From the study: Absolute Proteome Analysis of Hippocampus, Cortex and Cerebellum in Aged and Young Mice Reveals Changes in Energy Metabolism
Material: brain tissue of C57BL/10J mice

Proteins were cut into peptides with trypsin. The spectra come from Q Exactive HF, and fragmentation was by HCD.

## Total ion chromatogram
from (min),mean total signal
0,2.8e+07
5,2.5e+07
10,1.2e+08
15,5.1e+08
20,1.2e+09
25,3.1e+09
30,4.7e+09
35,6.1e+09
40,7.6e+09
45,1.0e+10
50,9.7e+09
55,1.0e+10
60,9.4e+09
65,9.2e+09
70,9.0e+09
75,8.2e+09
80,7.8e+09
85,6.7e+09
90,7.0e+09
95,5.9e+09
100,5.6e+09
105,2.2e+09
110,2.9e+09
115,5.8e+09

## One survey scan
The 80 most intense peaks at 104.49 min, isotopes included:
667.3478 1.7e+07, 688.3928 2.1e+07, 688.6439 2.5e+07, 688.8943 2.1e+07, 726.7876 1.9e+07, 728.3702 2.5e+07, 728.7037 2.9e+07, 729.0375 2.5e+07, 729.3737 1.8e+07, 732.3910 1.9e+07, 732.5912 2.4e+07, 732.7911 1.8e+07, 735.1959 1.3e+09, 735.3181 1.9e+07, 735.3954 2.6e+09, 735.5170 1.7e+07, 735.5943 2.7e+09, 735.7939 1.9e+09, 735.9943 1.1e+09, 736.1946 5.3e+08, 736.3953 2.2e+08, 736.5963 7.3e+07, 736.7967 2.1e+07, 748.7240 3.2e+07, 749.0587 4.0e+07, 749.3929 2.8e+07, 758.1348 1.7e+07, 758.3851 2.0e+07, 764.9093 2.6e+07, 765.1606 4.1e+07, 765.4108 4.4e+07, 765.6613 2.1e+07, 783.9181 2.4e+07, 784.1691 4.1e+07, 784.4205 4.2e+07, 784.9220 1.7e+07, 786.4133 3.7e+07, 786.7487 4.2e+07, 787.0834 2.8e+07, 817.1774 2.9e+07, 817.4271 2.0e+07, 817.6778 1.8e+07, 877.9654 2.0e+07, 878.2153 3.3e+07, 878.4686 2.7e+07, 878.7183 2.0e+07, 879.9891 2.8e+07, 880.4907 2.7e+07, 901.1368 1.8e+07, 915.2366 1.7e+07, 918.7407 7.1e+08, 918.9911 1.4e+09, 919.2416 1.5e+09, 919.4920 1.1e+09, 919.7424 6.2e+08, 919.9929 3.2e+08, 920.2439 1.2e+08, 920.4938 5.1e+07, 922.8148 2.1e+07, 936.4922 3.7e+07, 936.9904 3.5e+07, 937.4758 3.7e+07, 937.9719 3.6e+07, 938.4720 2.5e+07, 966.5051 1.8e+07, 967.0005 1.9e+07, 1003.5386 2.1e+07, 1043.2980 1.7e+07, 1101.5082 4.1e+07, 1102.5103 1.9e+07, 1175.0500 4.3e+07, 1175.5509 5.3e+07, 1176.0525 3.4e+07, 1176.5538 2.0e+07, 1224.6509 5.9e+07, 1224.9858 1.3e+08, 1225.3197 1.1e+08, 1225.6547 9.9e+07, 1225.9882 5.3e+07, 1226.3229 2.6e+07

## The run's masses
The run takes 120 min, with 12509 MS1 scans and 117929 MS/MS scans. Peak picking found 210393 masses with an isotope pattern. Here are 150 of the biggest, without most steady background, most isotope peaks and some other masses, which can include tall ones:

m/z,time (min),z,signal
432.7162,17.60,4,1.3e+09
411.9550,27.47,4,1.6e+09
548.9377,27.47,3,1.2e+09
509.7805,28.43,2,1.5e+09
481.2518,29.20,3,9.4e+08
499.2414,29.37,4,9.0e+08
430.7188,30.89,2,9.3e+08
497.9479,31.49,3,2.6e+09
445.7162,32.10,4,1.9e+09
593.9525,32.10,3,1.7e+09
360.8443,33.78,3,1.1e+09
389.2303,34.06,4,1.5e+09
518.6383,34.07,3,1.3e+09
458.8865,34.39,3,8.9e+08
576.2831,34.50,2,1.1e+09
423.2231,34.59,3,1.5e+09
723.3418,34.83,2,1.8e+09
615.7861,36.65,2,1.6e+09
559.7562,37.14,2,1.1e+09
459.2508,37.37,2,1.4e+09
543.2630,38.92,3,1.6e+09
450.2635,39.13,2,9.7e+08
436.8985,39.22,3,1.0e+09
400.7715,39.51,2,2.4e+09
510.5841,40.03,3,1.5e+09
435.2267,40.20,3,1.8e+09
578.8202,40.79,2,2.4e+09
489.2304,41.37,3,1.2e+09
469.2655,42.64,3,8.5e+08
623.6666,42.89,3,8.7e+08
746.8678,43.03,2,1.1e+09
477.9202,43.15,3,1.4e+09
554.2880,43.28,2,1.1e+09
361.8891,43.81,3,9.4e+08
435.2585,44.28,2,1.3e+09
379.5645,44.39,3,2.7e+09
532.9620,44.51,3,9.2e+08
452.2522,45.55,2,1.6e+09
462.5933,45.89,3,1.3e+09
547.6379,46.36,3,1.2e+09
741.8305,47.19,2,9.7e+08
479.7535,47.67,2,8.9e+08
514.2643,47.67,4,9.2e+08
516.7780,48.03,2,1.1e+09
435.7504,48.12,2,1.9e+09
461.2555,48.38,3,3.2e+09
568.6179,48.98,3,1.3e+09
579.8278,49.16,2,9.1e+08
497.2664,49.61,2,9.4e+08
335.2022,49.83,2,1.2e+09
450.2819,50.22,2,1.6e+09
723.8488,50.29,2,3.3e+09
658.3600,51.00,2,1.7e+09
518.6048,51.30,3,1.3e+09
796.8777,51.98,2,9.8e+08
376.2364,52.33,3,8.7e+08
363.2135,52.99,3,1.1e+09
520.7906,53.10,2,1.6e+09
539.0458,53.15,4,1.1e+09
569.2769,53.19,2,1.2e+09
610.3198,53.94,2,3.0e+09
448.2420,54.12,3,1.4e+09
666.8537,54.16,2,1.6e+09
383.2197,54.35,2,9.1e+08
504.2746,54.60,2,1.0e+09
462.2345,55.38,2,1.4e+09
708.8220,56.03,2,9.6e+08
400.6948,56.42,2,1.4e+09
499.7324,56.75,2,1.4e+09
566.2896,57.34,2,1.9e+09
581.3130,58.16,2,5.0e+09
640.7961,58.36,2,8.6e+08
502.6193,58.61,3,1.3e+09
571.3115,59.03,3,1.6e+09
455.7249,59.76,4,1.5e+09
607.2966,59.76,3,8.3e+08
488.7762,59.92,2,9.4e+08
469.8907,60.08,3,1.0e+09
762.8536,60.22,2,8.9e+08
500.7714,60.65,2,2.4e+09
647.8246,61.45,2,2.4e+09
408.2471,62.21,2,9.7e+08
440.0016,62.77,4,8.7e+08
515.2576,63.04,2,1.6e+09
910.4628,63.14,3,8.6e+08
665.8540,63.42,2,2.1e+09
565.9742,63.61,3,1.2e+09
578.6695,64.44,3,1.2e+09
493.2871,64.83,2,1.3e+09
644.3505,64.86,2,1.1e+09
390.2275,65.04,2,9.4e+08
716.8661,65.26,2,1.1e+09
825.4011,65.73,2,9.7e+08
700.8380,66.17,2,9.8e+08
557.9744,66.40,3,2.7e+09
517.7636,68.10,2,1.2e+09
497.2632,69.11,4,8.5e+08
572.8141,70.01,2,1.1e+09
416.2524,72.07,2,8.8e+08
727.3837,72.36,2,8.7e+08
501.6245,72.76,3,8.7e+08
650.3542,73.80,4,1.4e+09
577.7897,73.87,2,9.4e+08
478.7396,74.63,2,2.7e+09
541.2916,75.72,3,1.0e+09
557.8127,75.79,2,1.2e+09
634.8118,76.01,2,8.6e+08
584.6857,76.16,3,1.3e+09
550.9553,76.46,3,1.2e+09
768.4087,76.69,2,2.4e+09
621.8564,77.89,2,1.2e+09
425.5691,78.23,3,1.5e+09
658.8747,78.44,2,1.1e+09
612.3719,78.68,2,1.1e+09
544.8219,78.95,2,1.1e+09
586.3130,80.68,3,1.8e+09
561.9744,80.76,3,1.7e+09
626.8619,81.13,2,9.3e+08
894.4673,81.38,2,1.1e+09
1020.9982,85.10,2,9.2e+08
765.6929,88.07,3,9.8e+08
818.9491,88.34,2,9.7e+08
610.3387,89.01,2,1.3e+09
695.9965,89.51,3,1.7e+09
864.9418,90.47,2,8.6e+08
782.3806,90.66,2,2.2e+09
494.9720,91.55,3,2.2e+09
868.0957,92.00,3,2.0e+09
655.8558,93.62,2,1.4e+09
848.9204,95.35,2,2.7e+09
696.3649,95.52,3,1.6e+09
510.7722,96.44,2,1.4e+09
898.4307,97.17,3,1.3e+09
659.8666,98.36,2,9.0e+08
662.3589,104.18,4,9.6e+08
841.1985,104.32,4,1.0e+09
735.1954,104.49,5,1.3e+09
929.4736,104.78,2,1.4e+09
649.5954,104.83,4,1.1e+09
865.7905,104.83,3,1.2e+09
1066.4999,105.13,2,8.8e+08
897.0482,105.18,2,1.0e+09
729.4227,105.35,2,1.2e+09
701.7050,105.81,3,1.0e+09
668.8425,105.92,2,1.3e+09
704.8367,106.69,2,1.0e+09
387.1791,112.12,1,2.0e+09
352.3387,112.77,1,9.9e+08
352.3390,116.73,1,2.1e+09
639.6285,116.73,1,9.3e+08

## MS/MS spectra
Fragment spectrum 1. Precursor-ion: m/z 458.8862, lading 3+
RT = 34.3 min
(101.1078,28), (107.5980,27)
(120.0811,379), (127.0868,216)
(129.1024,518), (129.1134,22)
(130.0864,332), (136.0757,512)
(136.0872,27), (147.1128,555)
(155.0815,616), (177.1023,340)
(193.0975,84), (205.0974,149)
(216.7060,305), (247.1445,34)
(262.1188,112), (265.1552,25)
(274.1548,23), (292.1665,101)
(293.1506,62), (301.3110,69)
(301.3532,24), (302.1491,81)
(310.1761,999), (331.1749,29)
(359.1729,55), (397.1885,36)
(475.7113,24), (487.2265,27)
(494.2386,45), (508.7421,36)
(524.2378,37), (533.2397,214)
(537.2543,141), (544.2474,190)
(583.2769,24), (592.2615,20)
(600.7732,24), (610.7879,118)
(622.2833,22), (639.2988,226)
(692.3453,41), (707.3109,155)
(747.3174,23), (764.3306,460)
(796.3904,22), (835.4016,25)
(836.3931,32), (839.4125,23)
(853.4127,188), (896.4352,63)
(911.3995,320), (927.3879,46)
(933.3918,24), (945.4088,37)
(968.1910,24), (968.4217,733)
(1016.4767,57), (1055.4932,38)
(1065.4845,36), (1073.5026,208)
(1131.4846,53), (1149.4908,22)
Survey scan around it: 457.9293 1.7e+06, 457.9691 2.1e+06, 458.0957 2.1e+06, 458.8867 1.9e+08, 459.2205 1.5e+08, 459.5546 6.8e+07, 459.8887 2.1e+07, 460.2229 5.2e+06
Matched peaks: 147.1128 is y1 +K | 310.1761 is y2 +Y | 583.2769 is y5 +ASD | 796.3904 is y7 +GR | 853.4127 is y8 +G | 1016.4767 is y9 +Y | 508.7421 is y9 2+ | 1073.5026 is y10 +G | 537.2543 is y10 2+ | 610.7879 is y11 2+ +F | 639.2988 is y12 2+ +G | 155.0815 is b2 +PG | 302.1491 is b3 +F | 359.1729 is b4 +G | 1065.4845 is b11 | 533.2397 is b11 2+ | 129.1024 is y1-H2O | 130.0864 is y1-NH3 | 292.1665 is y2-H2O | 293.1506 is y2-NH3 | 835.4016 is y8-H2O | 836.3931 is y8-NH3 | 1055.4932 is y10-H2O | 524.2378 is b11-H2O 2+ | 127.0868 is a2 | 274.1548 is a3 | 331.1749 is a4 | 177.1023 is int(GF-CO) | 205.0974 is int(GF) | 262.1188 is int(GFG) | 101.1078 is immonium K | 120.0811 is immonium F | 129.1134 is immonium R | 136.0757 is immonium Y
Candidate peptides:
1. PGFGYGGRASDYK [99%]
Protein: Isoform 4 of Myelin basic protein (Mbp, P04370-4) (or a close relative)

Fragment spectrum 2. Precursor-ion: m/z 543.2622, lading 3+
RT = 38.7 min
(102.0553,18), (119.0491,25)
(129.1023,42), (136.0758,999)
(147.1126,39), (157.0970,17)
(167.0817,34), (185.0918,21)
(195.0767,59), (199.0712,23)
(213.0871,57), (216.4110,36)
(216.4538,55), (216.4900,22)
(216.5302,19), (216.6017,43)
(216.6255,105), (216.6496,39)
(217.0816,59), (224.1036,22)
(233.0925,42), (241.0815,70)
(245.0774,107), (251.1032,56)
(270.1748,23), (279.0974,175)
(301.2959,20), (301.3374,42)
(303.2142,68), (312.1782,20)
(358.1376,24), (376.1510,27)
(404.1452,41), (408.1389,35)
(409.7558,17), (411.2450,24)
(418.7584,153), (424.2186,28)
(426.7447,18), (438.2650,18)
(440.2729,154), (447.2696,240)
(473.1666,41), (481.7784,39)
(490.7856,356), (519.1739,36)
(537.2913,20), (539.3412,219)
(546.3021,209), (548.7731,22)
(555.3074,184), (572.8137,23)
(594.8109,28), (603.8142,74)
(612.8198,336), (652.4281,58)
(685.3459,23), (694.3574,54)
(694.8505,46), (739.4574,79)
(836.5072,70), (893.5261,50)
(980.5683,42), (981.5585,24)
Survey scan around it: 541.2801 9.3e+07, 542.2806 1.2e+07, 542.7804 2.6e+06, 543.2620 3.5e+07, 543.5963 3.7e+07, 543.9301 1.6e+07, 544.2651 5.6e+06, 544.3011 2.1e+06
Matched peaks: 147.1126 is y1 +K | 303.2142 is y2 +R | 440.2729 is y3 +H | 539.3412 is y4 +V | 270.1748 is y4 2+ | 652.4281 is y5 +I | 739.4574 is y6 +S | 836.5072 is y7 +P | 418.7584 is y7 2+ | 893.5261 is y8 +G | 447.2696 is y8 2+ | 980.5683 is y9 +S | 490.7856 is y9 2+ | 555.3074 is y10 2+ +E | 612.8198 is y11 2+ +D | 694.3574 is y12 2+ +Y | 241.0815 is b2 +[Gln->pyro-Glu]-QE | 404.1452 is b3 +Y | 519.1739 is b4 +D | 129.1023 is y1-H2O | 409.7558 is y7-H2O 2+ | 438.2650 is y8-H2O 2+ | 481.7784 is y9-H2O 2+ | 546.3021 is y10-H2O 2+ | 603.8142 is y11-H2O 2+ | 685.3459 is y12-H2O 2+ | 213.0871 is a2 | 376.1510 is a3 | 157.0970 is int(PS-CO) | 167.0817 is int(PS-H2O) | 185.0918 is int(PS) | 199.0712 is int(ES-H2O) | 217.0816 is int(ES) | 245.0774 is int(DE) | 251.1032 is int(YD-CO) | 279.0974 is int(YD) | 408.1389 is int(EYD) | 102.0553 is immonium E | 136.0758 is immonium Y
Candidate peptides:
1. [Gln->pyro-Glu]-QEYDESGPSIVHRK [99%]
Protein: Actin, cytoplasmic 1 (Actb, P60710) (or a close relative)

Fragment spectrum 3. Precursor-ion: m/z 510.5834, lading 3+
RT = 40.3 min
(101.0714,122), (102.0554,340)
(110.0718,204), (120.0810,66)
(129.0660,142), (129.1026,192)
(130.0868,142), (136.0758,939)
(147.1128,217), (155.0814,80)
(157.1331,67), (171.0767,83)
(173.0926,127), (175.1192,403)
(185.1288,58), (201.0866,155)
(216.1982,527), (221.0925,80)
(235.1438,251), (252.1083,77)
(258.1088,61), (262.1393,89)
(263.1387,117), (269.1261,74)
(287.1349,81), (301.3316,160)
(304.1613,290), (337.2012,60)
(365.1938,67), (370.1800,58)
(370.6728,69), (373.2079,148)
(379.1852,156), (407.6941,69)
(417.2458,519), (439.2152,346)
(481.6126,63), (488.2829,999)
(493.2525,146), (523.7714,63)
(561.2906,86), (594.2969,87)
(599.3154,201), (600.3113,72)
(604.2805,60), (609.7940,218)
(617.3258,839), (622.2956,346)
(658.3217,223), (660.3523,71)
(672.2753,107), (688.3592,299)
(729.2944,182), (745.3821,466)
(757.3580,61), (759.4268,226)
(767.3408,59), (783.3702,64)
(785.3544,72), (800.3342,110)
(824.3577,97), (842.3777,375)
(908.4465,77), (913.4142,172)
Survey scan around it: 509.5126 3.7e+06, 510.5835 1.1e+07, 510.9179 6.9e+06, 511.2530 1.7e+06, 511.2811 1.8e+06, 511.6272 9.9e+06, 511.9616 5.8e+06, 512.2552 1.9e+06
Matched peaks: 175.1192 is y1 +R | 304.1613 is y2 +E | 417.2458 is y3 +L | 488.2829 is y4 +A | 617.3258 is y5 +E | 688.3592 is y6 +A | 745.3821 is y7 +G | 908.4465 is y8 +Y | 365.1938 is b4 | 493.2525 is b6 +GA | 622.2956 is b7 +E | 785.3544 is b8 +Y | 842.3777 is b9 +G | 913.4142 is b10 +A | 287.1349 is y2-NH3 | 599.3154 is y5-H2O | 604.2805 is b7-H2O | 767.3408 is b8-H2O | 594.2969 is a7 | 757.3580 is a8 | 101.0714 is int(GA-CO) | 129.0660 is int(GA) | 157.1331 is int(AL-CO) | 173.0926 is int(AE-CO) | 185.1288 is int(AL) | 201.0866 is int(AE) | 221.0925 is int(YG) | 252.1083 is int(GGH) | 258.1088 is int(GAE) | 102.0554 is immonium E | 110.0718 is immonium H | 136.0758 is immonium Y
Candidate peptides:
1. IGGHGAEYGAEALER [98%]
Protein: Hemoglobin subunit alpha (Hba, P01942) (or a close relative)

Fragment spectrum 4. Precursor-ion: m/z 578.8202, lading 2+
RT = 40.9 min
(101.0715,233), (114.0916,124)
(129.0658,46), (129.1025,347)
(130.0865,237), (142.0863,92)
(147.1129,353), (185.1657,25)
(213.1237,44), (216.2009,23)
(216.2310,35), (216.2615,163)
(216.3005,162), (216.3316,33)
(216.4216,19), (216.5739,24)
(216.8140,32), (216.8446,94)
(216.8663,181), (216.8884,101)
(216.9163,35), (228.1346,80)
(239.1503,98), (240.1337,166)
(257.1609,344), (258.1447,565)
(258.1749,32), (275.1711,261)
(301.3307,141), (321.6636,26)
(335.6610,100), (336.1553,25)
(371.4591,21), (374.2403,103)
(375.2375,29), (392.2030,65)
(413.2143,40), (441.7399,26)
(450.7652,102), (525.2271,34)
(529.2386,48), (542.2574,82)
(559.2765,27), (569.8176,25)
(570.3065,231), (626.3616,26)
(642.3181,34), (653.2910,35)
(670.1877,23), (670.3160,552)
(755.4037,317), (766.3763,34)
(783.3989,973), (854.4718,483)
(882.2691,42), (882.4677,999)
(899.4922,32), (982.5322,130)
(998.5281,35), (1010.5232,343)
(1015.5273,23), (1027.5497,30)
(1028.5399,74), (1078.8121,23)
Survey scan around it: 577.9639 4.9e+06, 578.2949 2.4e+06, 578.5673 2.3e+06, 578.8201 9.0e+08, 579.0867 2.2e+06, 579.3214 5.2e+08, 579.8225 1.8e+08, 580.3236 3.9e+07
Matched peaks: 147.1129 is y1 +K | 275.1711 is y2 +Q | 374.2403 is y3 +V | 450.7652 is y7 2+ | 142.0863 is b1 +[Acetyl]-V | 413.2143 is b3 +DR | 542.2574 is b4 +E | 670.3160 is b5 +Q | 335.6610 is b5 2+ | 783.3989 is b6 +L | 392.2030 is b6 2+ | 882.4677 is b7 +V | 441.7399 is b7 2+ | 1010.5232 is b8 +Q | 129.1025 is y1-H2O | 130.0865 is y1-NH3 | 257.1609 is y2-H2O | 258.1447 is y2-NH3 | 998.5281 is y8-NH3 | 525.2271 is b4-NH3 | 653.2910 is b5-NH3 | 766.3763 is b6-NH3 | 114.0916 is a1 | 642.3181 is a5 | 755.4037 is a6 | 854.4718 is a7 | 982.5322 is a8 | 569.8176 is prec-H2O 2+ | 570.3065 is prec-NH3 2+ | 228.1346 is int(VQ) | 529.2386 is int(DREQ) | 101.0715 is immonium Q
Candidate peptides:
1. [Acetyl]-VDREQLVQK [99%]
Protein: 14-3-3 protein gamma (Ywhag, P61982)

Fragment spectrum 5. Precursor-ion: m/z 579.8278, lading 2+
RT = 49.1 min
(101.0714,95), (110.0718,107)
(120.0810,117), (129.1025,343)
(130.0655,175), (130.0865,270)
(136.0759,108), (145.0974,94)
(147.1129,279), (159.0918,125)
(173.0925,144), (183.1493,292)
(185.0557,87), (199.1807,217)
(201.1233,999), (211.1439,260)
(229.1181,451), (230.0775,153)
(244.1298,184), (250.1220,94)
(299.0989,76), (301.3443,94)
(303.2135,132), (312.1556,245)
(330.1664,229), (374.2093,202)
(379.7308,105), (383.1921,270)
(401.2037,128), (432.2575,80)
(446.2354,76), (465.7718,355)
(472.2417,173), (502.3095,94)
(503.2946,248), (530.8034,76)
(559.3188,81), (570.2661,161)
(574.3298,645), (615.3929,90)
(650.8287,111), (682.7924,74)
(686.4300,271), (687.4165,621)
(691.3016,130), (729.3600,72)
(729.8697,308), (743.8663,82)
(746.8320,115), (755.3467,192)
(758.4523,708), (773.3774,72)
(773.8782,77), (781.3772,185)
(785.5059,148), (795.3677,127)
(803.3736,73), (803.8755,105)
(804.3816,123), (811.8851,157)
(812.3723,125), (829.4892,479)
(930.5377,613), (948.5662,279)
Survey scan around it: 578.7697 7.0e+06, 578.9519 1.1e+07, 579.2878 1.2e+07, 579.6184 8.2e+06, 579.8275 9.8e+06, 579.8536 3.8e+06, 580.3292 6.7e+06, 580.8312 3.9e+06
Matched peaks: 147.1129 is y1 +K | 303.2135 is y2 +R | 432.2575 is y3 +E | 503.2946 is y4 +A | 574.3298 is y5 +A | 687.4165 is y6 +L | 758.4523 is y7 +A | 379.7308 is y7 2+ | 829.4892 is y8 +A | 930.5377 is y9 +T | 465.7718 is y9 2+ | 229.1181 is b2 +DI | 330.1664 is b3 +T | 401.2037 is b4 +A | 472.2417 is b5 +A | 129.1025 is y1-H2O | 130.0865 is y1-NH3 | 312.1556 is b3-H2O | 383.1921 is b4-H2O | 201.1233 is a2 | 145.0974 is int(TA-CO) | 173.0925 is int(TA) | 244.1298 is int(TAA)
Candidate peptides:
1. DITAALAAERK [99%]
Protein: Dynamin-1 (Dnm1, P39053)

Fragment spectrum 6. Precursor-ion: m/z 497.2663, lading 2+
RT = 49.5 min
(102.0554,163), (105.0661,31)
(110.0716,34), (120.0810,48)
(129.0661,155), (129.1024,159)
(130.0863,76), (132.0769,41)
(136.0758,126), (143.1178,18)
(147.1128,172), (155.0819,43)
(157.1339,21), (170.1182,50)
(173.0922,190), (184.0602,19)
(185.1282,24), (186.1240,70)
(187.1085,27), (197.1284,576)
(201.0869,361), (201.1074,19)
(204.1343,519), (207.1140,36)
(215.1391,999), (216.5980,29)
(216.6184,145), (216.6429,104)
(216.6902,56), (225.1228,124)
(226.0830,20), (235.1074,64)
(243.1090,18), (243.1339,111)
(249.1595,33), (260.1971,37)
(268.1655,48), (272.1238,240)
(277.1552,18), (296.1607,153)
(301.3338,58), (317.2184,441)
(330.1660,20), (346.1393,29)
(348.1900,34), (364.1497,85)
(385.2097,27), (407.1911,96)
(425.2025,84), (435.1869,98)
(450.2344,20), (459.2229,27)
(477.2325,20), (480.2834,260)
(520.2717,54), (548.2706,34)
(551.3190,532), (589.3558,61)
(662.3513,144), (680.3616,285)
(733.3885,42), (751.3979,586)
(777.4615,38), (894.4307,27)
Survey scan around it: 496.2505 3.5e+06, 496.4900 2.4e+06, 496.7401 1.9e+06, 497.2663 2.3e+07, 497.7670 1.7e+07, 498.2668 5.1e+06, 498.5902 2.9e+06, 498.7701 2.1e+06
Matched peaks: 147.1128 is y1 +K | 204.1343 is y2 +G | 317.2184 is y3 +L | 480.2834 is y4 +Y | 551.3190 is y5 +A | 680.3616 is y6 +E | 751.3979 is y7 +A | 243.1339 is b2 +EI | 129.1024 is y1-H2O | 130.0863 is y1-NH3 | 186.1240 is y2-H2O | 187.1085 is y2-NH3 | 662.3513 is y6-H2O | 733.3885 is y7-H2O | 225.1228 is b2-H2O | 296.1607 is b3-H2O | 425.2025 is b4-H2O | 102.0554 is a1 | 215.1391 is a2 | 157.1339 is int(IA-CO) | 173.0922 is int(AE-CO) | 185.1282 is int(IA) | 201.0869 is int(AE) | 207.1140 is int(AY-CO) | 235.1074 is int(AY) | 249.1595 is int(YL-CO) | 272.1238 is int(AEA) | 277.1552 is int(YL) | 346.1393 is int(EAY-H2O) | 348.1900 is int(AYL) | 364.1497 is int(EAY) | 385.2097 is int(IAEA) | 435.1869 is int(AEAY) | 477.2325 is int(EAYL) | 136.0758 is immonium Y
Candidate peptides:
1. EIAEAYLGK [99%]
Protein: Heat shock cognate 71 kDa protein (Hspa8, P63017)

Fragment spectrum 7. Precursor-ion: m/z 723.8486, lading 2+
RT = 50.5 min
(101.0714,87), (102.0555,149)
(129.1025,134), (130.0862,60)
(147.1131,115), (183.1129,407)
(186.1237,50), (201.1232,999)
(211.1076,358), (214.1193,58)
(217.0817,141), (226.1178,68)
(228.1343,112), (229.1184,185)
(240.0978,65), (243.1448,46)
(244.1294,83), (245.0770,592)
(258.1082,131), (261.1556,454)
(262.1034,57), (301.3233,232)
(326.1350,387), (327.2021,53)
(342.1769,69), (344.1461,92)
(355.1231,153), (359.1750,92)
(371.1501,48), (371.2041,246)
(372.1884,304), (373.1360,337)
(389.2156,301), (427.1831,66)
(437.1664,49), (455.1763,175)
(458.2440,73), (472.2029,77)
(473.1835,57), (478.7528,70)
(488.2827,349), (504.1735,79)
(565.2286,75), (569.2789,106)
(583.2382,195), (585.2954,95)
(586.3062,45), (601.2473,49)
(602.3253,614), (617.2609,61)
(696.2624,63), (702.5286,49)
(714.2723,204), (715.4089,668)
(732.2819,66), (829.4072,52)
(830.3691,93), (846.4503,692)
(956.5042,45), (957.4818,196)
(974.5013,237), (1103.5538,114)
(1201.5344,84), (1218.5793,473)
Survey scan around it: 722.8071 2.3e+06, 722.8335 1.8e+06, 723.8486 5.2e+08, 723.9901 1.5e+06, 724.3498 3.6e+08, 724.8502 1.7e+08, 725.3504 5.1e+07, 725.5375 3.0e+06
Matched peaks: 147.1131 is y1 +K | 261.1556 is y2 +N | 389.2156 is y3 +Q | 488.2827 is y4 +V | 602.3253 is y5 +N | 715.4089 is y6 +L | 846.4503 is y7 +M | 974.5013 is y8 +Q | 1103.5538 is y9 +E | 1218.5793 is y10 +D | 229.1184 is b2 +EV | 344.1461 is b3 +D | 473.1835 is b4 +E | 601.2473 is b5 +Q | 732.2819 is b6 +M | 129.1025 is y1-H2O | 130.0862 is y1-NH3 | 243.1448 is y2-H2O | 244.1294 is y2-NH3 | 371.2041 is y3-H2O | 372.1884 is y3-NH3 | 585.2954 is y5-NH3 | 957.4818 is y8-NH3 | 211.1076 is b2-H2O | 326.1350 is b3-H2O | 455.1763 is b4-H2O | 583.2382 is b5-H2O | 714.2723 is b6-H2O | 102.0555 is a1 | 201.1232 is a2 | 186.1237 is int(NV-CO) | 214.1193 is int(NV) | 217.0817 is int(DE-CO) | 228.1343 is int(LN) | 240.0978 is int(EQ-H2O) | 245.0770 is int(DE) | 258.1082 is int(EQ) | 327.2021 is int(LNV) | 342.1769 is int(NVQ) | 355.1231 is int(DEQ-H2O) | 359.1750 is int(MLN) | 373.1360 is int(DEQ) | 458.2440 is int(MLNV) | 472.2029 is int(VDEQ) | 504.1735 is int(DEQM) | 101.0714 is immonium Q
Candidate peptides:
1. EVDEQMLNVQNK [99%]
Protein: Tubulin beta-2A chain (Tubb2a, Q7TMM9) (or a close relative)

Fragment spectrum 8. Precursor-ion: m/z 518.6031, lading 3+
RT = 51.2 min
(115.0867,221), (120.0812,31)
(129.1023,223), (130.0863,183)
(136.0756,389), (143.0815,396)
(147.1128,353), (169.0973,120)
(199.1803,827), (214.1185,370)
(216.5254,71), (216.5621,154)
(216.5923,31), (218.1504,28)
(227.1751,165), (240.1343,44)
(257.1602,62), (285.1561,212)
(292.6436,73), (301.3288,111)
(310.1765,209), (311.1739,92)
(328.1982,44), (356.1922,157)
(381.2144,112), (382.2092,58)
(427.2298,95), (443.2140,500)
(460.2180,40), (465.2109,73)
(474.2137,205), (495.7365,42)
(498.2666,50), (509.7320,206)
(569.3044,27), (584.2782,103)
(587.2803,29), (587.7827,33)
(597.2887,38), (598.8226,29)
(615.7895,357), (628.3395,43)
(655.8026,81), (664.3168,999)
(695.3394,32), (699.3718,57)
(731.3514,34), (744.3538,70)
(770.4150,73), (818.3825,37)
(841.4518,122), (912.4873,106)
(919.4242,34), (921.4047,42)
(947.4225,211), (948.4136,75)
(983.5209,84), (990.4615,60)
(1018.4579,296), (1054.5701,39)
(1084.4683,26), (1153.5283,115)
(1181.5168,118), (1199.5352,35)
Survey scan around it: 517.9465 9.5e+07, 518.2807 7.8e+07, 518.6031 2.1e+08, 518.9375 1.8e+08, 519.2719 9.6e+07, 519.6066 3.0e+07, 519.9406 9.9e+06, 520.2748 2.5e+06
Matched peaks: 147.1128 is y1 +K | 310.1765 is y2 +Y | 381.2144 is y3 +A | 597.2887 is y5 +SE | 744.3538 is y6 +F | 587.2803 is y10 2+ | 615.7895 is y11 2+ +G | 664.3168 is y12 2+ +P | 443.2140 is y12 3+ | 227.1751 is b2 +II | 129.1023 is y1-H2O | 130.0863 is y1-NH3 | 655.8026 is y12-NH3 2+ | 695.3394 is b13-H2O 2+ | 199.1803 is a2 | 584.2782 is int(PGSRAD) | 120.0812 is immonium F | 136.0756 is immonium Y | 587.7827 is y10 2+ 13C
Candidate peptides:
1. IIPGSRADFSEAYK [99%]
Protein: 2',3'-cyclic-nucleotide 3'-phosphodiesterase (Cnp, P16330)

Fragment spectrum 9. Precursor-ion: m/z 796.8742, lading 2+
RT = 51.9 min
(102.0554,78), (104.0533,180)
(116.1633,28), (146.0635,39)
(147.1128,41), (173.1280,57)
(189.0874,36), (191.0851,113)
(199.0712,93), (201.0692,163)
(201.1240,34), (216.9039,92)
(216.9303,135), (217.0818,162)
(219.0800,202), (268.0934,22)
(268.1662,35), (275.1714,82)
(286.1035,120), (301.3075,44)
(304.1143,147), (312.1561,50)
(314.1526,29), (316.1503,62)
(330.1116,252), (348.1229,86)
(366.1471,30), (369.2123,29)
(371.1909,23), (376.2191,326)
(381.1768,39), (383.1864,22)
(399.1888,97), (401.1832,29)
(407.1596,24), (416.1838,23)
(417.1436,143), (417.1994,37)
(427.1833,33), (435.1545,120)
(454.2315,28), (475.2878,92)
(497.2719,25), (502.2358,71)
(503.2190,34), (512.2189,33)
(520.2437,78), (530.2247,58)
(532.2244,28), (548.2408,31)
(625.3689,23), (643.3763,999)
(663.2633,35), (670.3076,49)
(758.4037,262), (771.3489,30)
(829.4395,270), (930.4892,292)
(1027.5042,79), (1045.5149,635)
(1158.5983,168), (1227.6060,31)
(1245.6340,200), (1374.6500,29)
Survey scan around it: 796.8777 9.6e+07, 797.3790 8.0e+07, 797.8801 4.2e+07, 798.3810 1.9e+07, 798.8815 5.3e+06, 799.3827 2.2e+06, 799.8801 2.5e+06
Matched peaks: 147.1128 is y1 +K | 275.1714 is y3 +GA | 376.2191 is y4 +T | 475.2878 is y5 +V | 643.3763 is y7 +PA | 758.4037 is y8 +D | 829.4395 is y9 +A | 930.4892 is y10 +T | 1045.5149 is y11 +D | 1158.5983 is y12 +L | 1245.6340 is y13 +S | 219.0800 is b2 +MS | 348.1229 is b3 +E | 435.1545 is b4 +S | 548.2408 is b5 +L | 663.2633 is b6 +D | 201.1240 is y2-NH3 | 625.3689 is y7-H2O | 371.1909 is y8-NH3 2+ | 1027.5042 is y11-H2O | 201.0692 is b2-H2O | 330.1116 is b3-H2O | 417.1436 is b4-H2O | 530.2247 is b5-H2O | 191.0851 is a2 | 407.1596 is a4 | 520.2437 is a5 | 189.0874 is int(SE-CO) | 199.0712 is int(SE-H2O) | 217.0818 is int(SE) | 268.1662 is int(PAV) | 286.1035 is int(SES-H2O) | 304.1143 is int(SES) | 316.1503 is int(SLD) | 369.2123 is int(PAVT) | 417.1994 is int(SESL) | 497.2719 is int(PAVTGA) | 102.0554 is immonium E | 104.0533 is immonium M
Candidate peptides:
1. MSESLDTADPAVTGAK [99%]
Protein: Ras-related protein Rab-3A (Rab3a, P63011)

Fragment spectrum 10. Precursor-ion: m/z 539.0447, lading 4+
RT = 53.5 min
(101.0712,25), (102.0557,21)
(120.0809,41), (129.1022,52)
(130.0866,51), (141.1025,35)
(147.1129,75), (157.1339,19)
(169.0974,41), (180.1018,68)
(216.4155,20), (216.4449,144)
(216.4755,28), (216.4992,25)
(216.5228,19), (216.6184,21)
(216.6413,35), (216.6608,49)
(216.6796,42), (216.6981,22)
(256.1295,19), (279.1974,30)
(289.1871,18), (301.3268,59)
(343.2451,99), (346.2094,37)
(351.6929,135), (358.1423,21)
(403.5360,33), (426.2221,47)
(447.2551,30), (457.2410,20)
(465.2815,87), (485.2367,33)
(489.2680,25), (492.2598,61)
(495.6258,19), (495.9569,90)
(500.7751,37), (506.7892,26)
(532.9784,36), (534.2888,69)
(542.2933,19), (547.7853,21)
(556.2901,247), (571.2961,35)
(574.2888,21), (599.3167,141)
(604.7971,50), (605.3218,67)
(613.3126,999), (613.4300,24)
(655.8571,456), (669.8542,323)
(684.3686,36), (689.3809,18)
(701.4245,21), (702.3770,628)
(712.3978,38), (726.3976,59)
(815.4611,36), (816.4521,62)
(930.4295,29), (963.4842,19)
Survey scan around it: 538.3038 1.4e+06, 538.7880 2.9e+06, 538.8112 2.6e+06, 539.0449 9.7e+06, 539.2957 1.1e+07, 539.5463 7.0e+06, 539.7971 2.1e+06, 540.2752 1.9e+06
Matched peaks: 147.1129 is y1 +K | 289.1871 is y3 +AA | 346.2094 is y4 +G | 447.2551 is y5 +T | 534.2888 is y6 +S | 605.3218 is y7 +A | 702.3770 is y8 +P | 351.6929 is y8 2+ | 815.4611 is y9 +I | 571.2961 is b4 | 492.2598 is b9 2+ | 556.2901 is b10 2+ +Q | 613.3126 is b11 2+ +N | 669.8542 is b12 2+ +I | 726.3976 is b13 2+ +I | 129.1022 is y1-H2O | 130.0866 is y1-NH3 | 684.3686 is y8-H2O | 604.7971 is b11-NH3 2+ | 141.1025 is int(PA-CO) | 169.0974 is int(PA) | 256.1295 is int(PAS) | 485.2367 is int(PASTGA) | 101.0712 is immonium Q
Candidate peptides:
1. LWRDGRGAAQNIIPASTGAAK [99%]
Protein: Glyceraldehyde-3-phosphate dehydrogenase (Gapdh, P16858)

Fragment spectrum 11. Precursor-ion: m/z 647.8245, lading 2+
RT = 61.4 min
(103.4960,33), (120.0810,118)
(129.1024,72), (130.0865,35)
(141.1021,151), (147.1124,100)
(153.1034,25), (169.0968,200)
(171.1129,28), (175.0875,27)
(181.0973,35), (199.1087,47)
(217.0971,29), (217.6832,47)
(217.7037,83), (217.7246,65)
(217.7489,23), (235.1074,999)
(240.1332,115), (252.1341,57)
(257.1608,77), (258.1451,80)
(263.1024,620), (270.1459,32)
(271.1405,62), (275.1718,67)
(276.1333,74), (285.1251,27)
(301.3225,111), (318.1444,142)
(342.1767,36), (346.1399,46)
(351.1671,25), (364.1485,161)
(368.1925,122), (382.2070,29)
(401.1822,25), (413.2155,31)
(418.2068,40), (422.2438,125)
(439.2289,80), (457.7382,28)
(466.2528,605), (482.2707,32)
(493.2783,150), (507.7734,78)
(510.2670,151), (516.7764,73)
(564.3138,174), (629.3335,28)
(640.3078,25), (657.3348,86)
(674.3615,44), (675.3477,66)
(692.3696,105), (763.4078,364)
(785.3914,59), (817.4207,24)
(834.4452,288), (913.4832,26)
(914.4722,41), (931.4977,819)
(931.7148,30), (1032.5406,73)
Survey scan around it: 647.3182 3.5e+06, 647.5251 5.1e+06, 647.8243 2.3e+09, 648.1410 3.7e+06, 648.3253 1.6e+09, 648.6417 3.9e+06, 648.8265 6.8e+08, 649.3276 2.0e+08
Matched peaks: 147.1124 is y1 +K | 275.1718 is y2 +Q | 422.2438 is y3 +F | 493.2783 is y4 +A | 564.3138 is y5 +A | 692.3696 is y6 +Q | 763.4078 is y7 +A | 382.2070 is y7 2+ | 834.4452 is y8 +A | 931.4977 is y9 +P | 466.2528 is y9 2+ | 1032.5406 is y10 +T | 516.7764 is y10 2+ | 263.1024 is b2 +DF | 364.1485 is b3 +T | 129.1024 is y1-H2O | 130.0865 is y1-NH3 | 257.1608 is y2-H2O | 258.1451 is y2-NH3 | 675.3477 is y6-NH3 | 817.4207 is y8-NH3 | 914.4722 is y9-NH3 | 457.7382 is y9-NH3 2+ | 507.7734 is y10-H2O 2+ | 346.1399 is b3-H2O | 235.1074 is a2 | 141.1021 is int(PA-CO) | 169.0968 is int(PA) | 171.1129 is int(TP-CO) | 181.0973 is int(TP-H2O) | 199.1087 is int(TP) | 240.1332 is int(PAA) | 252.1341 is int(TPA-H2O) | 270.1459 is int(TPA) | 271.1405 is int(AAQ) | 276.1333 is int(FQ) | 342.1767 is int(AAQA) | 368.1925 is int(PAAQ) | 418.2068 is int(QAAF) | 439.2289 is int(PAAQA) | 510.2670 is int(PAAQAA) | 120.0810 is immonium F
Candidate peptides:
1. DFTPAAQAAFQK [99%]
Protein: Hemoglobin subunit beta-1 (Hbb-b1, P02088) (or a close relative)

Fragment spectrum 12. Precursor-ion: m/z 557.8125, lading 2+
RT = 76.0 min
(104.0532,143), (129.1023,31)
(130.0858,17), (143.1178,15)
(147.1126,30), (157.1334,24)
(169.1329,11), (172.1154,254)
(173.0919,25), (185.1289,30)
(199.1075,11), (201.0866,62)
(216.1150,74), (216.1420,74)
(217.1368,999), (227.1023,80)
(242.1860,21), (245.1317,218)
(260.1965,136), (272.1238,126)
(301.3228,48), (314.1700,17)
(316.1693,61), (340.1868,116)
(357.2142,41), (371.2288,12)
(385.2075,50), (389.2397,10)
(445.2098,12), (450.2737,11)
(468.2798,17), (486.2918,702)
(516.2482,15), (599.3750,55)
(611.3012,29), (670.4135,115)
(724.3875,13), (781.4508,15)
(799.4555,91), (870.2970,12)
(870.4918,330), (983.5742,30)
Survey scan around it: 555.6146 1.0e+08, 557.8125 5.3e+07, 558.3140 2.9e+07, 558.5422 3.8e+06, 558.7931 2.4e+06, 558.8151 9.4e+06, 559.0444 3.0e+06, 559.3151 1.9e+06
Matched peaks: 147.1126 is y1 +K | 260.1965 is y2 +L | 389.2397 is y3 +E | 486.2918 is y4 +P | 599.3750 is y5 +I | 670.4135 is y6 +A | 799.4555 is y7 +E | 870.4918 is y8 +A | 983.5742 is y9 +I | 245.1317 is b2 +MI | 316.1693 is b3 +A | 445.2098 is b4 +E | 516.2482 is b5 +A | 129.1023 is y1-H2O | 130.0858 is y1-NH3 | 242.1860 is y2-H2O | 371.2288 is y3-H2O | 468.2798 is y4-H2O | 781.4508 is y7-H2O | 217.1368 is a2 | 157.1334 is int(IA-CO) | 173.0919 is int(AE-CO) | 185.1289 is int(IA) | 199.1075 is int(PE-CO) | 201.0866 is int(AE) | 227.1023 is int(PE) | 272.1238 is int(AEA) | 314.1700 is int(IAE) | 340.1868 is int(IPE) | 385.2075 is int(IAEA) | 104.0532 is immonium M
Candidate peptides:
1. MIAEAIPELK [99%]
Protein: Malate dehydrogenase, mitochondrial (Mdh2, P08249)

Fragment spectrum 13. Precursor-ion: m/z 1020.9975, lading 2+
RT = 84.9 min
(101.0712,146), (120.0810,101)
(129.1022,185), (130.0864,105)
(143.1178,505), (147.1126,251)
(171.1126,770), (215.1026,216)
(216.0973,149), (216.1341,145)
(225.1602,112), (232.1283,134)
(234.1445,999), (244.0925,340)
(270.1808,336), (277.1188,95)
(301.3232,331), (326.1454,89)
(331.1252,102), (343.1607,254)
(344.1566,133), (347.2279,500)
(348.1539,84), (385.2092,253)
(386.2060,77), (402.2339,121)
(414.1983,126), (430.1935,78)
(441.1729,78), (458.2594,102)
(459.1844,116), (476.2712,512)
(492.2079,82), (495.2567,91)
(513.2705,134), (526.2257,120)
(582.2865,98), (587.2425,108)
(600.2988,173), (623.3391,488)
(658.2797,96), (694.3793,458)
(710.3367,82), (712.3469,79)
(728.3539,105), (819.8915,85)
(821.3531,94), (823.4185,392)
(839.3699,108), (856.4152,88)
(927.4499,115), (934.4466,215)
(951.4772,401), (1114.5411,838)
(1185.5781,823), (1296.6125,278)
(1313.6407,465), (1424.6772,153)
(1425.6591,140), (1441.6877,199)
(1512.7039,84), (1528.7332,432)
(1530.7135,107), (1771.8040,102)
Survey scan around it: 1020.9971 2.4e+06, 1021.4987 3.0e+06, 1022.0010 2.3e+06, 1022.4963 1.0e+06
Matched peaks: 147.1126 is y1 +K | 234.1445 is y2 +S | 347.2279 is y3 +I | 476.2712 is y4 +E | 623.3391 is y5 +F | 694.3793 is y6 +A | 823.4185 is y7 +E | 951.4772 is y8 +Q | 1114.5411 is y9 +Y | 1185.5781 is y10 +A | 1313.6407 is y11 +Q | 1441.6877 is y12 +Q | 1528.7332 is y13 +S | 1771.8040 is y15 +DQ | 171.1126 is b2 +GI | 270.1808 is b3 +V | 385.2092 is b4 +D | 513.2705 is b5 +Q | 600.2988 is b6 +S | 728.3539 is b7 +Q | 856.4152 is b8 +Q | 927.4499 is b9 +A | 129.1022 is y1-H2O | 130.0864 is y1-NH3 | 216.1341 is y2-H2O | 458.2594 is y4-H2O | 934.4466 is y8-NH3 | 1296.6125 is y11-NH3 | 1424.6772 is y12-NH3 | 712.3469 is y12-H2O 2+ | 819.8915 is y14-H2O 2+ | 495.2567 is b5-H2O | 582.2865 is b6-H2O | 143.1178 is a2 | 215.1026 is int(VD) | 216.0973 is int(QS) | 244.0925 is int(DQ) | 277.1188 is int(FE) | 326.1454 is int(QSQ-H2O) | 331.1252 is int(DQS) | 343.1607 is int(VDQ) | 344.1566 is int(QSQ) | 348.1539 is int(EAF) | 430.1935 is int(VDQS) | 459.1844 is int(DQSQ) | 492.2079 is int(AYQE) | 101.0712 is immonium Q | 120.0810 is immonium F
Candidate peptides:
1. GIVDQSQQAYQEAFEISK [99%]
Protein: 14-3-3 protein zeta/delta (Ywhaz, P63101)

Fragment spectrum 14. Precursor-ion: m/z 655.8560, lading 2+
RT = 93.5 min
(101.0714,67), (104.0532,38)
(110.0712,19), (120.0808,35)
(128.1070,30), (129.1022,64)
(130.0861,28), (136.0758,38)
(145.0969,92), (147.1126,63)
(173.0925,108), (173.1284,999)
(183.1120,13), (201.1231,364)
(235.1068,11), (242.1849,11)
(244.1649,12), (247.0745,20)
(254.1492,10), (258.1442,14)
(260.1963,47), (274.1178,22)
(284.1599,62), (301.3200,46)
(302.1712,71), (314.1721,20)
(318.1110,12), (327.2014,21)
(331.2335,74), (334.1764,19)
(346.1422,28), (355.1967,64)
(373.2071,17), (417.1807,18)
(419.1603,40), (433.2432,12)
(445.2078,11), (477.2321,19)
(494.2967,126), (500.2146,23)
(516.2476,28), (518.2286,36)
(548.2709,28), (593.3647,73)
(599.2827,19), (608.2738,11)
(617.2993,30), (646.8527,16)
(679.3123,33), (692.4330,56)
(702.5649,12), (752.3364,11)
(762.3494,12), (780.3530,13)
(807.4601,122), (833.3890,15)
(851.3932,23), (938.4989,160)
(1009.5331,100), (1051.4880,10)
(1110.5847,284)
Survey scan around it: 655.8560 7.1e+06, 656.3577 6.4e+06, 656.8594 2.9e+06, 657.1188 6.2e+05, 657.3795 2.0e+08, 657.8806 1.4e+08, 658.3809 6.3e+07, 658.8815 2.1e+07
Matched peaks: 147.1126 is y1 +K | 260.1963 is y2 +L | 331.2335 is y3 +A | 494.2967 is y4 +Y | 593.3647 is y5 +V | 692.4330 is y6 +V | 807.4601 is y7 +D | 938.4989 is y8 +M | 1009.5331 is y9 +A | 1110.5847 is y10 +T | 201.1231 is b2 +TV | 302.1712 is b3 +T | 373.2071 is b4 +A | 129.1022 is y1-H2O | 130.0861 is y1-NH3 | 242.1849 is y2-H2O | 183.1120 is b2-H2O | 284.1599 is b3-H2O | 355.1967 is b4-H2O | 173.1284 is a2 | 646.8527 is prec-H2O 2+ | 145.0969 is int(TA-CO) | 173.0925 is int(TA) | 235.1068 is int(YA) | 247.0745 is int(MD) | 314.1721 is int(DVV) | 318.1110 is int(AMD) | 334.1764 is int(VYA) | 346.1422 is int(MDV) | 417.1807 is int(AMDV) | 419.1603 is int(TAMD) | 433.2432 is int(VVYA) | 445.2078 is int(MDVV) | 477.2321 is int(DVVY) | 104.0532 is immonium M | 136.0758 is immonium Y
Candidate peptides:
1. TVTAMDVVYALK [99%]
Protein: Histone H4 (H4c1, P62806)

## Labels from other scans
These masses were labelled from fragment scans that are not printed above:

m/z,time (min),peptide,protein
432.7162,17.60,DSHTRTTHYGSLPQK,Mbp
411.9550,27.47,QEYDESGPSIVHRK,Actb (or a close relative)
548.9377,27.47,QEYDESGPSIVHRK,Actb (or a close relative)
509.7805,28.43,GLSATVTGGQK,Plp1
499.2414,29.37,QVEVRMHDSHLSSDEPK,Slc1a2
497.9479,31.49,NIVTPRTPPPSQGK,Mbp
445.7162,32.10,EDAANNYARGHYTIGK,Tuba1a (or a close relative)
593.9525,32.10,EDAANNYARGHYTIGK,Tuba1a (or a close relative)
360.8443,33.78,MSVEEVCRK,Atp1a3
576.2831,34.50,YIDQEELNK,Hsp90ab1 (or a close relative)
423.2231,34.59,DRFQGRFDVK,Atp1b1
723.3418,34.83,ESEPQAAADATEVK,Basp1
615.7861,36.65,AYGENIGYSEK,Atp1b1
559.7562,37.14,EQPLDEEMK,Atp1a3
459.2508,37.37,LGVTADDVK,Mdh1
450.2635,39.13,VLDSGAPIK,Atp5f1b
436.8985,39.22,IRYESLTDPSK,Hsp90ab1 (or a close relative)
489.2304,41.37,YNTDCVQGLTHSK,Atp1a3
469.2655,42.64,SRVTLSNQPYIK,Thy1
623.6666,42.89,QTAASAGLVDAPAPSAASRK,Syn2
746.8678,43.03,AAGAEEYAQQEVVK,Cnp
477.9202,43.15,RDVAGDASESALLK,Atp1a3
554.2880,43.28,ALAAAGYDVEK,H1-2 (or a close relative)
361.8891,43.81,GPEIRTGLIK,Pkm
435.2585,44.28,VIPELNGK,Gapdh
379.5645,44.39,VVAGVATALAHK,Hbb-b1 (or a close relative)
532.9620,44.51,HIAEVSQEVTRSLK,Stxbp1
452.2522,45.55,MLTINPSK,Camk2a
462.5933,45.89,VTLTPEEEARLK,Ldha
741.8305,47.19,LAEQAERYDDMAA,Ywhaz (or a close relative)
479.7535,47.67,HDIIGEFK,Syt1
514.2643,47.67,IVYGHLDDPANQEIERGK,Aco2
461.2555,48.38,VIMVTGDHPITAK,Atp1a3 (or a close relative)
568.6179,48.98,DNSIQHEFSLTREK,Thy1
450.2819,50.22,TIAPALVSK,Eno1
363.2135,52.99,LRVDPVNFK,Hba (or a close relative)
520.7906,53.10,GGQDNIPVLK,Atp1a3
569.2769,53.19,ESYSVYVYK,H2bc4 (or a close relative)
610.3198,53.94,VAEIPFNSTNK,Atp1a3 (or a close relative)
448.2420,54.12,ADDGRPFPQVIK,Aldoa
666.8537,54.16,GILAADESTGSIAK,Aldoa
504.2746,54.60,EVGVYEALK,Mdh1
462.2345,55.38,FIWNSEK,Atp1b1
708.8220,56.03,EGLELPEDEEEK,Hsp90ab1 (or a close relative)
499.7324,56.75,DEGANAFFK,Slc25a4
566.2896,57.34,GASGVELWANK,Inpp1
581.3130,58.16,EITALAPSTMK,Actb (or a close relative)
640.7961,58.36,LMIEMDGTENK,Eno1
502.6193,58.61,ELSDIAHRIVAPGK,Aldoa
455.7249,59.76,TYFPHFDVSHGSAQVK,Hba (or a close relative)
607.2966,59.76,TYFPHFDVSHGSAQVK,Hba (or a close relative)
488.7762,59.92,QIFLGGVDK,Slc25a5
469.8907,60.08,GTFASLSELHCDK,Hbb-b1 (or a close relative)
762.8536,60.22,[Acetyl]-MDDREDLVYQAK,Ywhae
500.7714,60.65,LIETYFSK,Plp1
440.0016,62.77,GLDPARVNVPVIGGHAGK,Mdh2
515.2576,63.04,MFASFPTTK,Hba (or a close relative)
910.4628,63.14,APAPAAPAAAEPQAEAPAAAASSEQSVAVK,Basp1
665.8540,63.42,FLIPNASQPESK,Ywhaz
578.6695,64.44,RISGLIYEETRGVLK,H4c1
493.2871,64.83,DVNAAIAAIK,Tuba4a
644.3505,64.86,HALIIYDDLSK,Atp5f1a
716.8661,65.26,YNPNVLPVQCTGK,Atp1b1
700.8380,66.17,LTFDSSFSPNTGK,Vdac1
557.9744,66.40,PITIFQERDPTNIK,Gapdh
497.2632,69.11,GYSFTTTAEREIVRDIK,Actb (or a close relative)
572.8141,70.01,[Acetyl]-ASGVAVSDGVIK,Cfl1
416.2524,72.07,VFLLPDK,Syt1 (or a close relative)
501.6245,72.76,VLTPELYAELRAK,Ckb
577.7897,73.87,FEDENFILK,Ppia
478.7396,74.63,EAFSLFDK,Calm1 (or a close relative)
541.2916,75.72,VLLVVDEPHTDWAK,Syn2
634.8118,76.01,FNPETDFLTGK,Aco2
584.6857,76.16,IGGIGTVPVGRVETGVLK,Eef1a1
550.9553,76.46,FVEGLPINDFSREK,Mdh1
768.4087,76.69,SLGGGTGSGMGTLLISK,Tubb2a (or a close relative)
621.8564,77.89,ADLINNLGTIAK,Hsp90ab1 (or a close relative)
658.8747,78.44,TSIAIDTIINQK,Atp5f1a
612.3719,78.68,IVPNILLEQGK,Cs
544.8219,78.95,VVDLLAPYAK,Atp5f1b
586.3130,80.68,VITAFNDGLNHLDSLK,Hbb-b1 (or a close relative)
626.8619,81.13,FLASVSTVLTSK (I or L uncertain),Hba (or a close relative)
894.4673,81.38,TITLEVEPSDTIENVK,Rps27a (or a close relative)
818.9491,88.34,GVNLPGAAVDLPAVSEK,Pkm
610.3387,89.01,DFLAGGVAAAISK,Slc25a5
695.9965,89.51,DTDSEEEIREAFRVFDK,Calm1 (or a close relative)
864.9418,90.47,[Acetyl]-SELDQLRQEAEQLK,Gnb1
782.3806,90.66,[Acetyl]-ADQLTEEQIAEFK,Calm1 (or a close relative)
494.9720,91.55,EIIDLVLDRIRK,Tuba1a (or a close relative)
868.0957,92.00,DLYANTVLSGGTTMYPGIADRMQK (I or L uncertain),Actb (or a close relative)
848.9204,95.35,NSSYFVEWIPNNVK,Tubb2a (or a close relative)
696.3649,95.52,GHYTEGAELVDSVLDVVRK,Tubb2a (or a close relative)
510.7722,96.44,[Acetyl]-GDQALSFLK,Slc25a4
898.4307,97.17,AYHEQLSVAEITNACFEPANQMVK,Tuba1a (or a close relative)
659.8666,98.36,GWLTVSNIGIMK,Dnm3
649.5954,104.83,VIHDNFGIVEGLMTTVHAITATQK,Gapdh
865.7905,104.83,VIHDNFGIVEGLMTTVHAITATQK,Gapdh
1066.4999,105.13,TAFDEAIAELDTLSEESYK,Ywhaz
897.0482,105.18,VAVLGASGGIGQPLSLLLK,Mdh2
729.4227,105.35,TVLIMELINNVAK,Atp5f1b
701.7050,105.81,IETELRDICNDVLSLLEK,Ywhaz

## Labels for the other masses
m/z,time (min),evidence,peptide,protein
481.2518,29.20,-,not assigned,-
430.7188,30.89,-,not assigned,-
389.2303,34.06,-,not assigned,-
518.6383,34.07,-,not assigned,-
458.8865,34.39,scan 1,PGFGYGGRASDYK,Mbp (or a close relative)
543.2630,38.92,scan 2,[Gln->pyro-Glu]-QEYDESGPSIVHRK,Actb (or a close relative)
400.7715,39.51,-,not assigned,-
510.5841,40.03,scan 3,IGGHGAEYGAEALER,Hba (or a close relative)
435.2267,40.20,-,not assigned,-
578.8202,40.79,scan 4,[Acetyl]-VDREQLVQK,Ywhag
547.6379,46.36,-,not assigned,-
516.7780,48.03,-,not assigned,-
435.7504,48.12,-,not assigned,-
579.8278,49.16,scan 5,DITAALAAERK,Dnm1
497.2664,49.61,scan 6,EIAEAYLGK,Hspa8
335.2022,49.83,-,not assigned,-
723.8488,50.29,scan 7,EVDEQMLNVQNK,Tubb2a (or a close relative)
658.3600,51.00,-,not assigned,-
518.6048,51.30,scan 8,IIPGSRADFSEAYK,Cnp
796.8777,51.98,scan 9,MSESLDTADPAVTGAK,Rab3a
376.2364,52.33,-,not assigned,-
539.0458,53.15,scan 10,LWRDGRGAAQNIIPASTGAAK,Gapdh
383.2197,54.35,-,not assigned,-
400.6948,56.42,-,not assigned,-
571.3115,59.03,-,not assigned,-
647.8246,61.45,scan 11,DFTPAAQAAFQK,Hbb-b1 (or a close relative)
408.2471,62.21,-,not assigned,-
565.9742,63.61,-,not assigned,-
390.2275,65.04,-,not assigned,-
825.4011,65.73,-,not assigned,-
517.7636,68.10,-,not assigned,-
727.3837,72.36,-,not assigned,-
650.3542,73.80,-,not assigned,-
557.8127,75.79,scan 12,MIAEAIPELK,Mdh2
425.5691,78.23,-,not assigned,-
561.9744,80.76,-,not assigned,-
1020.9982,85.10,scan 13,GIVDQSQQAYQEAFEISK,Ywhaz
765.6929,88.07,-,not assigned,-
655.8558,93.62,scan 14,TVTAMDVVYALK,H4c1
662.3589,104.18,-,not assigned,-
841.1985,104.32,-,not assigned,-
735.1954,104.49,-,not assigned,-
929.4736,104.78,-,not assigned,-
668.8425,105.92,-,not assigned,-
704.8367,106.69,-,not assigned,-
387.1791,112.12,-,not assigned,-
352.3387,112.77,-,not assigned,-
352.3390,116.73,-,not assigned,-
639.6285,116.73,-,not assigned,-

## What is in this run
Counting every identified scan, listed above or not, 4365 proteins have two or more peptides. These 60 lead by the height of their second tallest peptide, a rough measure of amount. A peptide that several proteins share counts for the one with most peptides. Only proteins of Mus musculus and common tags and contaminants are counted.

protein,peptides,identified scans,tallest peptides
"Tubulin alpha-1A chain (Tuba1a, P68369) (or a close relative)",63,356,4.7e+09 3.2e+09 2.8e+09
"Sodium/potassium-transporting ATPase subunit alpha-3 (Atp1a3, Q6PIC6)",112,447,3.2e+09 3.0e+09 1.6e+09
"Tubulin beta-2A chain (Tubb2a, Q7TMM9)",89,390,3.3e+09 2.7e+09 2.4e+09
"Hemoglobin subunit beta-1 (Hbb-b1, P02088)",27,81,2.7e+09 2.4e+09 1.8e+09
"Calmodulin-1 (Calm1, P0DP26)",16,57,2.7e+09 2.2e+09 1.7e+09
"Actin, cytoplasmic 1 (Actb, P60710)",98,407,5.0e+09 2.0e+09 1.6e+09
"Guanine nucleotide-binding protein G(o) subunit alpha (Gnao1, P18872)",23,49,1.9e+09 1.7e+09 6.2e+08
"Myelin basic protein (Mbp, P04370)",31,86,2.6e+09 1.6e+09 1.3e+09
"Hemoglobin subunit alpha (Hba, P01942)",25,84,1.6e+09 1.5e+09 1.5e+09
"Sodium/potassium-transporting ATPase subunit beta-1 (Atp1b1, P14094)",22,54,1.6e+09 1.5e+09 1.4e+09
"Myelin proteolipid protein (Plp1, P60202)",9,12,2.4e+09 1.5e+09 1.9e+08
"Fructose-bisphosphate aldolase A (Aldoa, P05064)",55,121,1.6e+09 1.4e+09 1.3e+09
"14-3-3 protein zeta/delta (Ywhaz, P63101)",41,109,2.1e+09 1.4e+09 1.0e+09
"ADP/ATP translocase 1 (Slc25a4, P48962)",29,92,2.0e+09 1.4e+09 1.4e+09
"Glyceraldehyde-3-phosphate dehydrogenase (Gapdh, P16858)",63,234,2.7e+09 1.3e+09 1.2e+09
"Dihydropyrimidinase-related protein 2 (Dpysl2, O08553)",50,153,1.5e+09 1.3e+09 1.2e+09
"Malate dehydrogenase, cytoplasmic (Mdh1, P14152)",20,65,1.4e+09 1.2e+09 1.0e+09
"Histone H4 (H4c1, P62806)",13,43,1.4e+09 1.2e+09 7.4e+08
"ATP synthase F(1) complex subunit alpha, mitochondrial (Atp5f1a, Q03265)",59,127,1.1e+09 1.1e+09 6.4e+08
"ATP synthase F(1) complex catalytic subunit beta, mitochondrial (Atp5f1b, P56480)",46,110,1.2e+09 1.1e+09 9.9e+08
"Heat shock protein HSP 90-beta (Hsp90ab1, P11499)",49,104,1.2e+09 1.1e+09 1.0e+09
"2',3'-cyclic-nucleotide 3'-phosphodiesterase (Cnp, P16330)",38,73,1.3e+09 1.1e+09 8.3e+08
"Malate dehydrogenase, mitochondrial (Mdh2, P08249)",32,65,1.2e+09 1.0e+09 8.7e+08
"Pyruvate kinase PKM (Pkm, P52480)",38,125,1.1e+09 9.7e+08 9.4e+08
"ADP/ATP translocase 2 (Slc25a5, P51881)",8,25,1.3e+09 9.4e+08 7.0e+08
"Synaptotagmin-1 (Syt1, P46096)",30,79,8.9e+08 8.8e+08 7.7e+08
"Synapsin-2 (Syn2, Q64332)",36,88,1.0e+09 8.7e+08 7.5e+08
"Alpha-enolase (Eno1, P17182)",48,159,1.6e+09 8.6e+08 7.1e+08
"Aconitate hydratase, mitochondrial (Aco2, Q99KI0)",55,120,9.2e+08 8.6e+08 5.4e+08
"Brain acid soluble protein 1 (Basp1, Q91XV3)",21,89,1.8e+09 8.6e+08 6.1e+08
"Histone H2B type 1-C/E/G (H2bc4, Q6ZWY9) (or a close relative)",17,35,1.2e+09 8.6e+08 4.7e+08
"Thy-1 membrane glycoprotein (Thy1, P01831)",13,29,1.3e+09 8.5e+08 7.8e+08
"Creatine kinase B-type (Ckb, Q04447)",41,189,8.7e+08 8.2e+08 6.3e+08
"14-3-3 protein epsilon (Ywhae, P62259)",25,106,8.9e+08 8.2e+08 7.0e+08
"Calcium/calmodulin-dependent protein kinase type II subunit alpha (Camk2a, P11798)",35,95,1.6e+09 8.2e+08 7.2e+08
"L-lactate dehydrogenase A chain (Ldha, P06151)",25,55,1.3e+09 8.1e+08 6.7e+08
"Heat shock cognate 71 kDa protein (Hspa8, P63017)",49,152,9.4e+08 8.0e+08 6.9e+08
"Dynamin-1 (Dnm1, P39053)",65,156,9.1e+08 7.4e+08 4.9e+08
"Peptidyl-prolyl cis-trans isomerase A (Ppia, P17742)",15,45,9.4e+08 7.3e+08 1.9e+08
"Elongation factor 1-alpha 1 (Eef1a1, P10126)",30,63,1.3e+09 7.2e+08 5.5e+08
"Cofilin-1 (Cfl1, P18760)",17,36,1.1e+09 7.2e+08 6.0e+08
"Excitatory amino acid transporter 2 (Slc1a2, P43006)",30,103,9.0e+08 7.1e+08 7.0e+08
"Vesicle-fusing ATPase (Nsf, P46460)",71,154,7.6e+08 7.0e+08 5.6e+08
"Non-selective voltage-gated ion channel VDAC1 (Vdac1, Q60932)",23,85,9.8e+08 7.0e+08 6.7e+08
"Syntaxin-binding protein 1 (Stxbp1, O08599)",56,154,9.2e+08 6.6e+08 6.4e+08
"Ras-related protein Rab-3A (Rab3a, P63011)",17,53,9.8e+08 6.2e+08 4.0e+08
"L-lactate dehydrogenase B chain (Ldhb, P16125)",27,53,6.2e+08 6.1e+08 5.1e+08
"Histone H1.2 (H1-2, P15864)",6,9,1.1e+09 6.1e+08 3.2e+08
"Tubulin alpha-4A chain (Tuba4a, P68368)",8,21,1.3e+09 6.0e+08 1.0e+08
"Histone H2A type 1-B (H2ac4, C0HKE1) (or a close relative)",9,30,1.5e+09 5.9e+08 6.8e+07
"Heat shock protein HSP 90-alpha (Hsp90aa1, P07901)",28,64,5.8e+08 5.8e+08 5.1e+08
"Phosphoglycerate kinase 1 (Pgk1, P09411)",41,108,8.1e+08 5.7e+08 5.6e+08
"Syntaxin-1B (Stx1b, P61264)",14,30,6.2e+08 5.6e+08 3.2e+08
"Cytochrome c, somatic (Cycs, P62897)",8,24,7.6e+08 5.5e+08 3.3e+08
"14-3-3 protein eta (Ywhah, P68510)",14,34,5.8e+08 5.4e+08 1.6e+08
"Glucose-6-phosphate isomerase (Gpi, P06745)",40,130,1.7e+09 5.2e+08 4.9e+08
"Aspartate aminotransferase, mitochondrial (Got2, P05202)",39,77,7.0e+08 5.2e+08 5.0e+08
"Peroxiredoxin-2 (Prdx2, Q61171)",9,23,6.0e+08 5.2e+08 2.1e+08
"Glutamine synthetase (Glul, P15105)",26,55,5.5e+08 5.0e+08 2.7e+08
"Phosphoglycerate mutase 1 (Pgam1, Q9DBJ1)",21,54,7.5e+08 5.0e+08 3.7e+08